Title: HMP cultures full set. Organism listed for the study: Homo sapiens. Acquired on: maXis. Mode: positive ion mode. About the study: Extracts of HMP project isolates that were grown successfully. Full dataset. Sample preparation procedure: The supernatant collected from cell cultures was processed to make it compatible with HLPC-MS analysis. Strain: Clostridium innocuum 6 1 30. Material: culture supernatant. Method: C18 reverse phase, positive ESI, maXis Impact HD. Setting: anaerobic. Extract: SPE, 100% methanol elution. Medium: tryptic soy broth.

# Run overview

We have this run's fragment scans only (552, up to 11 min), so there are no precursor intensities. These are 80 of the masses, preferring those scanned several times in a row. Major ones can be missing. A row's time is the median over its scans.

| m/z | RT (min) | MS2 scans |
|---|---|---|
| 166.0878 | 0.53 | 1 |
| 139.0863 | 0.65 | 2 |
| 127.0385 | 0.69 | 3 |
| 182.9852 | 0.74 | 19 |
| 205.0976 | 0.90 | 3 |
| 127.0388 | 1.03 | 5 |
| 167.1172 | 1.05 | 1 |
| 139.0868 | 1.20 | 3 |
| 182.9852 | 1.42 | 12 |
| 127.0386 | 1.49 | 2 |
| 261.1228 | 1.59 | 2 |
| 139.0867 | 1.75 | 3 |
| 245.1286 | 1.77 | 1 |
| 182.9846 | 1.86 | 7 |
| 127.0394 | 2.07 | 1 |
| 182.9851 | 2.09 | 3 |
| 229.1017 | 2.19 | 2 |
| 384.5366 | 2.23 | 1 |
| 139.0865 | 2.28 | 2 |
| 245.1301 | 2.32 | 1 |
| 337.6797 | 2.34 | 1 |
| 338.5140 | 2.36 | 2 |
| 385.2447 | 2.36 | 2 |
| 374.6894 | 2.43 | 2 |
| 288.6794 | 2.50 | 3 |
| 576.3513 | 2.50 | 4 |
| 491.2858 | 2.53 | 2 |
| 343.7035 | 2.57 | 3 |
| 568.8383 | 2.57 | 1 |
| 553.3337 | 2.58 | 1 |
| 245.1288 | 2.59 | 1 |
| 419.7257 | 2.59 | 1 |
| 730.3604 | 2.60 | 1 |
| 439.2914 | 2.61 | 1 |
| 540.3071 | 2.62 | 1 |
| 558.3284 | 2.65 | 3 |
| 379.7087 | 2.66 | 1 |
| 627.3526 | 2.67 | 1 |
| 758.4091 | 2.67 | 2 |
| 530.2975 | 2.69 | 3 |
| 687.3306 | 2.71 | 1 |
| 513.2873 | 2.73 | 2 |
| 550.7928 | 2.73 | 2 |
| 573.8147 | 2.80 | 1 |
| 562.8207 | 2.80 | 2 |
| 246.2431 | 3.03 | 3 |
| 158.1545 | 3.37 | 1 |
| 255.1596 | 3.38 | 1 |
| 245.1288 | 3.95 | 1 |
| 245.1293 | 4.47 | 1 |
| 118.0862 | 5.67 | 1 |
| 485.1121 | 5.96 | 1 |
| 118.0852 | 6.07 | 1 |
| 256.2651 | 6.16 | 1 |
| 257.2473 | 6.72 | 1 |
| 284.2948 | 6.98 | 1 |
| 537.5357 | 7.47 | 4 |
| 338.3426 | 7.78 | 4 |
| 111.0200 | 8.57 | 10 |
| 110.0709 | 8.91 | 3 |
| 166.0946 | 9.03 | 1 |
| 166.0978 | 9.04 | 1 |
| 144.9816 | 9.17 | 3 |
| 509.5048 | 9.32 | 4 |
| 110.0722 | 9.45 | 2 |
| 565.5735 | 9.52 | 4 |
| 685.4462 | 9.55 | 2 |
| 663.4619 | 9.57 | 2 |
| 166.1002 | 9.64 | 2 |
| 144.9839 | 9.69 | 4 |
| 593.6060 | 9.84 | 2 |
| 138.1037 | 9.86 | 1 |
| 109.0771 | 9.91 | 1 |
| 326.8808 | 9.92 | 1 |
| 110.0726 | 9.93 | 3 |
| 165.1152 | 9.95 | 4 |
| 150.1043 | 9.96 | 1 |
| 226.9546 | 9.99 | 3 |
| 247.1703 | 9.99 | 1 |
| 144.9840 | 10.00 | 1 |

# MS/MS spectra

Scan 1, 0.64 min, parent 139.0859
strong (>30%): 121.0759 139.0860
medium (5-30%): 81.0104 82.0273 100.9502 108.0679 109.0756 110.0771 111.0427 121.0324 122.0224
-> Mass differences fit H2O to 121.0759, CH2O to 109.0756. Assigned ions: 121.0759 C7H9N2+, 109.0756 C6H9N2+, 82.0273 C4H4NO+. Likely formula C7H10N2O ([M+H]+, ion C7H11N2O+). Confidence 0.81.
Possible structures for C7H10N2O [M+H]+ (probability):
0.10 (5-ethenyl-1-methylimidazol-2-yl)methanol, C=Cc1cnc(CO)n1C
0.04 (3-amino-2-methyl-4-pyridinyl)methanol, Cc1nccc(CO)c1N
0.03 3-(2-methyl-1H-imidazol-5-yl)prop-2-en-1-ol, Cc1ncc(C=CCO)[nH]1
0.83 something else

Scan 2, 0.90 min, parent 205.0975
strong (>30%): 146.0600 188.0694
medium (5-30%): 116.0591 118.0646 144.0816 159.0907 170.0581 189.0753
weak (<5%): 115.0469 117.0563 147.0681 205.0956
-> Losses: H3N (ammonia) to 188.0694. C11H12N2O2, seen as [M+H]+. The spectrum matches Tryptophan, NC(Cc1c[nH]c2ccccc12)C(=O)O (MSI level 2). Could also be O=C(O)CNCc1c[nH]c2ccccc12. Class: Indoles and derivatives.

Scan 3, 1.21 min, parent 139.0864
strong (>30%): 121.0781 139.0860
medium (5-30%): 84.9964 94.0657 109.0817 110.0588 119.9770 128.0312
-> Mass differences fit CH3NO to 94.0657. Fragment formulas: 110.0588 C6H8NO+, 94.0657 C6H8N+. Likely formula C7H10N2O ([M+H]+, ion C7H11N2O+).

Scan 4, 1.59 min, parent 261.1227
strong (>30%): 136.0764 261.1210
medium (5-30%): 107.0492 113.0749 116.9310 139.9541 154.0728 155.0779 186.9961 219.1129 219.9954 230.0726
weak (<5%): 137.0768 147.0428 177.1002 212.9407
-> Assigned ions: 219.1129 C12H15N2O2+, 136.0764 C8H10NO+. cyclo(tyrosyl-prolyl), O=C1NC(Cc2ccc(O)cc2)C(=O)N2CCCC12 or a close isomer (C14H16N2O3, [M+H]+). Confidence 0.95. Class: Carboxylic acids and derivatives.
Possible structures for C14H16N2O3 [M+H]+ (probability):
0.44 cyclo(tyrosyl-prolyl), O=C1NC(Cc2ccc(O)cc2)C(=O)N2CCCC12
0.56 something else

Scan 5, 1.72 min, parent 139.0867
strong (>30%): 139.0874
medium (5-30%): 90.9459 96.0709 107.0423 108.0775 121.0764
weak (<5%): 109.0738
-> Mass differences fit H2O to 121.0764. Likely formula C7H10N2O ([M+H]+, ion C7H11N2O+).

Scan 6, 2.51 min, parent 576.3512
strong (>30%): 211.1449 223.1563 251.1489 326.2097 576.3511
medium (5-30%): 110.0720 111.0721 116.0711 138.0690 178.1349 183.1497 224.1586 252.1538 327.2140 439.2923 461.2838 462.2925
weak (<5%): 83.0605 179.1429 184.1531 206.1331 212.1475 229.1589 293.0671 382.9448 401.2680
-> Likely formula C28H45N7O6 ([M+H]+, ion C28H46N7O6+). Confidence 0.98. Class: Polypeptides.
Possible structures for C28H45N7O6 [M+H]+ (probability):
0.13 CC(C)CC(NC(=O)C1CCCN1C(=O)C(CC(C)C)NC(=O)C(N)Cc1cnc[nH]1)C(=O)N1CCCC1C(=O)O
0.04 CCC(C)C(NC(=O)C1CCCN1C(=O)C(NC(=O)C(N)Cc1cnc[nH]1)C(C)CC)C(=O)N1CCCC1C(=O)O (in silico)
0.03 CCC(C)C(NC(=O)C(N)Cc1cnc[nH]1)C(=O)N1CCCC1C(=O)NC(CC(C)C)C(=O)N1CCCC1C(=O)O (in silico)
0.80 something else

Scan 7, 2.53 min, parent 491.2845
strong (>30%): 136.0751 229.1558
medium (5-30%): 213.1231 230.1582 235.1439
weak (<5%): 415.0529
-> Likely formula C25H38N4O6 ([M+H]+, ion C25H39N4O6+). Confidence 0.93. Class: Carboxylic acids and derivatives.
Possible structures for C25H38N4O6 [M+H]+ (probability):
0.46 tyrosyl-l-valyl-l-prolyl-l-leucine, CC(C)CC(NC(=O)C1CCCN1C(=O)C(NC(=O)C(N)Cc1ccc(O)cc1)C(C)C)C(=O)O
0.09 CCC(C)C(NC(=O)C1CCCN1C(=O)C(NC(=O)C(N)Cc1ccc(O)cc1)C(C)C)C(=O)O (in silico)
0.45 something else

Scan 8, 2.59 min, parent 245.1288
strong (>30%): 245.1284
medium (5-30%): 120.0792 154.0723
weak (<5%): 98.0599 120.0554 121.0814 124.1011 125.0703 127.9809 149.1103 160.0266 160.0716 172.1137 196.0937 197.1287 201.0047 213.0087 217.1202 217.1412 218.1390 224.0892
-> Fragments: 120.0792 C8H10N+, 98.0599 C5H8NO+. Likely formula C14H16N2O2 ([M+H]+, ion C14H17N2O2+). Confidence 0.83. Class: Carboxylic acids and derivatives.
Possible structures for C14H16N2O2 [M+H]+ (probability):
0.30 cyclo(L-Phe-D-Pro), O=C1NC(Cc2ccccc2)C(=O)N2CCCC12
0.70 something else

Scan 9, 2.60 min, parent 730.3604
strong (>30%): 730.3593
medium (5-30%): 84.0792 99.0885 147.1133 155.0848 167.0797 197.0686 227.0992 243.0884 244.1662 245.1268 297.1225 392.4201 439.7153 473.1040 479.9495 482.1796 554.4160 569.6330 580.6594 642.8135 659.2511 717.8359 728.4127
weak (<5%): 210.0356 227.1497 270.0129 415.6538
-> Likely formula C35H51N7O8S ([M+H]+, ion C35H52N7O8S+). A better scan would help confirm this. Confidence 0.77.
Possible structures (probability):
0.09 CSCCC(NC(=O)C(N)CCC(=O)O)C(=O)N1CCCC1C(=O)NC(Cc1ccccc1)C(=O)N1CCCC1C(=O)NC(CCCCN)C(=O)O as [M+H-H2O]+
0.08 CSCCC(NC(=O)C1CCC(=O)N1)C(=O)N1CCCC1C(=O)NC(Cc1ccccc1)C(=O)N1CCCC1C(=O)NC(CCCCN)C(=O)O as [M+H]+ (in silico)
0.83 something else

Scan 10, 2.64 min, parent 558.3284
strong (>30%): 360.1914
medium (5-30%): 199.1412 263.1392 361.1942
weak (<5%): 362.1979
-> Fragment formulas: 360.1914 C19H26N3O4+, 263.1392 C14H19N2O3+. [M+H]+ of C29H43N5O6; probably CC(C)C(N)C(=O)NC(C(=O)N1CCCC1C(=O)N1CCCC1C(=O)NC(Cc1ccccc1)C(=O)O)C(C)C or a near isomer. Confidence 0.76.

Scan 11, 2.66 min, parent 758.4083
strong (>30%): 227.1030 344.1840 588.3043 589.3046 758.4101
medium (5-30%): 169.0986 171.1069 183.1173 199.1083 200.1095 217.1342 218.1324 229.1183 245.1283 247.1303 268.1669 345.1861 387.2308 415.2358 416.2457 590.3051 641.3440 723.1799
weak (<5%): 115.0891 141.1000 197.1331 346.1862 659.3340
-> Assigned product ions: 245.1283 C14H17N2O2+, 217.1342 C13H17N2O+, 199.1083 C9H15N2O3+. Likely formula C37H55N7O10 ([M+H]+, ion C37H56N7O10+). Confidence 0.84. Class: Carboxylic acids and derivatives.
Possible structures for C37H55N7O10 [M+H]+ (probability):
0.22 CC(NC(=O)C(N)C(C)C)C(=O)N1CCCC1C(=O)NC(Cc1ccccc1)C(=O)N1CCCC1C(=O)NC(CCC(=O)O)C(=O)NC(C(=O)O)C(C)C (in silico)
0.78 something else

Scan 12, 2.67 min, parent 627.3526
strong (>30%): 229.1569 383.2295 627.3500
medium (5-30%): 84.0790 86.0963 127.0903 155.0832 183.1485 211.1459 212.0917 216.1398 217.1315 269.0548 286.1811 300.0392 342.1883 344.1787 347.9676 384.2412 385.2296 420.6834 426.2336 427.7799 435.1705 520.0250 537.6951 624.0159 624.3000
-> Likely formula C32H46N6O7 ([M+H]+, ion C32H47N6O7+). Confidence 0.74.
Possible structures for C32H46N6O7 [M+H]+ (probability):
0.38 Isoleucine, L-prolyl-phenylalanyl-prolylglycyl-prolyl-, CCC(C)C(NC(=O)C1CCCN1C(=O)CNC(=O)C1CCCN1C(=O)C(Cc1ccccc1)NC(=O)C1CCCN1)C(=O)O
0.62 something else

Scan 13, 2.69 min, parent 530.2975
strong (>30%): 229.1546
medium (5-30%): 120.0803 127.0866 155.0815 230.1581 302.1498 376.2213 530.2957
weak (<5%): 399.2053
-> Peaks explained: 376.2213 C20H30N3O4+, 302.1498 C16H20N3O3+, 229.1546 C11H21N2O3+, 155.0815 C7H11N2O2+, 127.0866 C6H11N2O+, 120.0803 C8H10N+. Likely formula C27H39N5O6 ([M+H]+, ion C27H40N5O6+). Confidence 0.98. Class: Polypeptides.
Possible structures for C27H39N5O6 [M+H]+ (probability):
0.49 CCC(C)C(NC(=O)C1CCCN1C(=O)C(Cc1ccccc1)NC(=O)C1CCCN1C(=O)CN)C(=O)O
0.21 CC(C)CC(NC(=O)C1CCCN1C(=O)C(Cc1ccccc1)NC(=O)C1CCCN1C(=O)CN)C(=O)O
0.30 something else

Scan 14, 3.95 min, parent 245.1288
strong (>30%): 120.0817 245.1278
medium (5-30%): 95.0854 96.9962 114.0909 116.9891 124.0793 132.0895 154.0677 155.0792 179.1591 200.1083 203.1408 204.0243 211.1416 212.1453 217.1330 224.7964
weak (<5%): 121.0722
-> Mass differences fit CO to 217.1330. Peaks explained: 217.1330 C13H17N2O+, 114.0909 C6H12NO+, 95.0854 C7H11+. Likely formula C14H16N2O2 ([M+H]+, ion C14H17N2O2+).

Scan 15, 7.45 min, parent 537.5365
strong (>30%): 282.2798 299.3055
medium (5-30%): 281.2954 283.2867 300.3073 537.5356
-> Peaks explained: 299.3055 C18H39N2O+, 282.2798 C18H36NO+, 281.2954 C18H37N2+. Tentatively N-[2-(hexadecanoylamino)ethyl]hexadecanamide, CCCCCCCCCCCCCCCC(=O)NCCNC(=O)CCCCCCCCCCCCCCC or a related isomer (C34H68N2O2, [M+H]+). Confidence 0.67. Class: Fatty Acyls.

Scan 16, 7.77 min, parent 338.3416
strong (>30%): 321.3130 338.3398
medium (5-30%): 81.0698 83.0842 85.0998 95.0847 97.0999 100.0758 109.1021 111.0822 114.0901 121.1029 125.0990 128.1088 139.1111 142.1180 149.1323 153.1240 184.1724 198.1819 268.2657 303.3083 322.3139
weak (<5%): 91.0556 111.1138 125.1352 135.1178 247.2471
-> Mass differences fit NH3 to 321.3130. Fragments: 321.3130 C22H41O+, 139.1111 C9H15O+, 100.0758 C5H10NO+, 97.0999 C7H13+, 95.0847 C7H11+, 83.0842 C6H11+. Likely the lipid FA 22:1 amide (C22H43NO, [M+H]+).

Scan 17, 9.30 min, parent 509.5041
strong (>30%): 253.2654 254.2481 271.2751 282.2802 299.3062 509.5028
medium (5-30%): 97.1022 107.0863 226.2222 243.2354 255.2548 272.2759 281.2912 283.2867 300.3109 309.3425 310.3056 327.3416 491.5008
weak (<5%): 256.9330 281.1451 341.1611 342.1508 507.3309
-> Likely formula C32H64N2O2 ([M+H]+, ion C32H65N2O2+). Confidence 0.91. Class: Fatty Acyls.
Possible structures for C32H64N2O2 [M+H]+ (probability):
0.50 N-[2-(tetradecanoylamino)ethyl]hexadecanamide, CCCCCCCCCCCCCCCC(=O)NCCNC(=O)CCCCCCCCCCCCC
0.50 something else

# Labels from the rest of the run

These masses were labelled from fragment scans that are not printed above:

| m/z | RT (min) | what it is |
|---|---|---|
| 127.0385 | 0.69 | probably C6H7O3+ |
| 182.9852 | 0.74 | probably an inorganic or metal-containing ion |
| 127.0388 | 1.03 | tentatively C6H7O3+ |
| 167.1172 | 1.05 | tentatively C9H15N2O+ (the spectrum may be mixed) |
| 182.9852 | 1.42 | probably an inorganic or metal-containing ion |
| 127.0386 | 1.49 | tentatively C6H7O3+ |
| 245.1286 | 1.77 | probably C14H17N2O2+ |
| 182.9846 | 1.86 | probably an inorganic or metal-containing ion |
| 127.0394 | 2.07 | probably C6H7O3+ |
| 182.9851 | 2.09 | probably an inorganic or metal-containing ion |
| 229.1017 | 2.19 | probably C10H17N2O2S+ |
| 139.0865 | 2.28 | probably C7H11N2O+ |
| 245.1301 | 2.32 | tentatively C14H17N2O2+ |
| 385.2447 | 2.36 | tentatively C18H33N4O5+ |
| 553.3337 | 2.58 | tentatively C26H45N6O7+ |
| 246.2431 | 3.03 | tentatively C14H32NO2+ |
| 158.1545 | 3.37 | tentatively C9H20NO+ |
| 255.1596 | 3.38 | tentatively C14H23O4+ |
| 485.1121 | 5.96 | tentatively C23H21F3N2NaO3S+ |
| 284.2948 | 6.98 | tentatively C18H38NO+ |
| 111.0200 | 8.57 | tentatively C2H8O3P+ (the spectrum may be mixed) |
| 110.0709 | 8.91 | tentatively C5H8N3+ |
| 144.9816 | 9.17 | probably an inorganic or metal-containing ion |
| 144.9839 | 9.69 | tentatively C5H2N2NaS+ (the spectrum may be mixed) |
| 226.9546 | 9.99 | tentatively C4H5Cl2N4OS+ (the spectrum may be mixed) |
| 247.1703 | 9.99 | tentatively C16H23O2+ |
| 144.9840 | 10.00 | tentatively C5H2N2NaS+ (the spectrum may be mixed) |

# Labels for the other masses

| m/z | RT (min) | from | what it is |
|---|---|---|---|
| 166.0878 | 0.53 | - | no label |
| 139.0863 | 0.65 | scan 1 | probably C7H10N2O [M+H]+ |
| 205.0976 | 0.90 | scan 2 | putatively Tryptophan or an isomer, C11H12N2O2 [M+H]+ |
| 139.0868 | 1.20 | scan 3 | probably C7H10N2O [M+H]+ |
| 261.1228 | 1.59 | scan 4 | cyclo(tyrosyl-prolyl) or an isomer, C14H16N2O3 [M+H]+ |
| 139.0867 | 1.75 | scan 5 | probably C7H10N2O [M+H]+ |
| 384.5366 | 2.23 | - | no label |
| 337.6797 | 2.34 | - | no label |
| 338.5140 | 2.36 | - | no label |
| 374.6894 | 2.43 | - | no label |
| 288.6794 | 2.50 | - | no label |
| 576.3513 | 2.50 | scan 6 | probably C28H45N7O6 [M+H]+ |
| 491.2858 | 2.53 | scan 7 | probably C25H38N4O6 [M+H]+ |
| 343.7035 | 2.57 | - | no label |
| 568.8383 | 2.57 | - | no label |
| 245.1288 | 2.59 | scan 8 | probably C14H16N2O2 [M+H]+ |
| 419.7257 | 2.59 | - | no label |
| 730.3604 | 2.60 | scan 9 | probably C35H51N7O8S [M+H]+ |
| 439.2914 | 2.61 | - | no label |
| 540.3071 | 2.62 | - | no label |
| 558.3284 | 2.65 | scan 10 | likely CC(C)C(N)C(=O)NC(C(=O)N1CCCC1C(=O)N1CCCC1C(=O)NC(Cc1ccccc1)C(=O)O)C(C)C or an isomer, C29H43N5O6 [M+H]+ |
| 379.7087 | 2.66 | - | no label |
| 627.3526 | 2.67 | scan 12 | probably C32H46N6O7 [M+H]+ |
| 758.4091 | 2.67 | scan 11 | probably C37H55N7O10 [M+H]+ |
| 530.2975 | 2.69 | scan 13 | probably C27H39N5O6 [M+H]+ |
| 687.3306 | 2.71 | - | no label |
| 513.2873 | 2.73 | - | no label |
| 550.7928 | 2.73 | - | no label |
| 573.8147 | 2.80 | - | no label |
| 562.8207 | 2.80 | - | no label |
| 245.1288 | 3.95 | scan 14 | probably C14H16N2O2 [M+H]+ |
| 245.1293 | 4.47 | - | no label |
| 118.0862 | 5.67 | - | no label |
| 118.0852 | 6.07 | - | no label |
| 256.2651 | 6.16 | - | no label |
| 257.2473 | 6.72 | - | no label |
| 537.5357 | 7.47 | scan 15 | tentatively N-[2-(hexadecanoylamino)ethyl]hexadecanamide or an isomer, C34H68N2O2 [M+H]+, usually a lab contaminant |
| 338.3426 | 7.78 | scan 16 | likely FA 22:1 amide, C22H43NO [M+H]+, usually a lab contaminant |
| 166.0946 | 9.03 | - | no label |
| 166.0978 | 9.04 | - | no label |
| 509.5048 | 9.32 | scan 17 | probably C32H64N2O2 [M+H]+ |
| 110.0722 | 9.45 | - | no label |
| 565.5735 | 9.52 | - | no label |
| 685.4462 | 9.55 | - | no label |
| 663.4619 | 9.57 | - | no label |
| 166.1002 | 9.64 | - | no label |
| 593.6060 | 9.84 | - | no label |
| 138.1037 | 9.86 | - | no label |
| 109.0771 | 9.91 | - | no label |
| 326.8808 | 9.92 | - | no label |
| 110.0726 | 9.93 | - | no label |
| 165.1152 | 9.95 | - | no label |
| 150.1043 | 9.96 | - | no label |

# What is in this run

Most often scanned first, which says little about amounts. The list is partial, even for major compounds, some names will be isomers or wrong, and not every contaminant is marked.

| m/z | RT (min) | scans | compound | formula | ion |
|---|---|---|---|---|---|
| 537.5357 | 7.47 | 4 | tentatively N-[2-(hexadecanoylamino)ethyl]hexadecanamide or an isomer, usually a lab contaminant | C34H68N2O2 | [M+H]+ |
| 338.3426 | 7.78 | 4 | likely FA 22:1 amide, usually a lab contaminant | C22H43NO | [M+H]+ |
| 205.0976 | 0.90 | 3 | putatively Tryptophan or an isomer | C11H12N2O2 | [M+H]+ |
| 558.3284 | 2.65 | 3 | likely CC(C)C(N)C(=O)NC(C(=O)N1CCCC1C(=O)N1CCCC1C(=O)NC(Cc1ccccc1)C(=O)O)C(C)C or an isomer | C29H43N5O6 | [M+H]+ |
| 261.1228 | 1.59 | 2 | cyclo(tyrosyl-prolyl) or an isomer | C14H16N2O3 | [M+H]+ |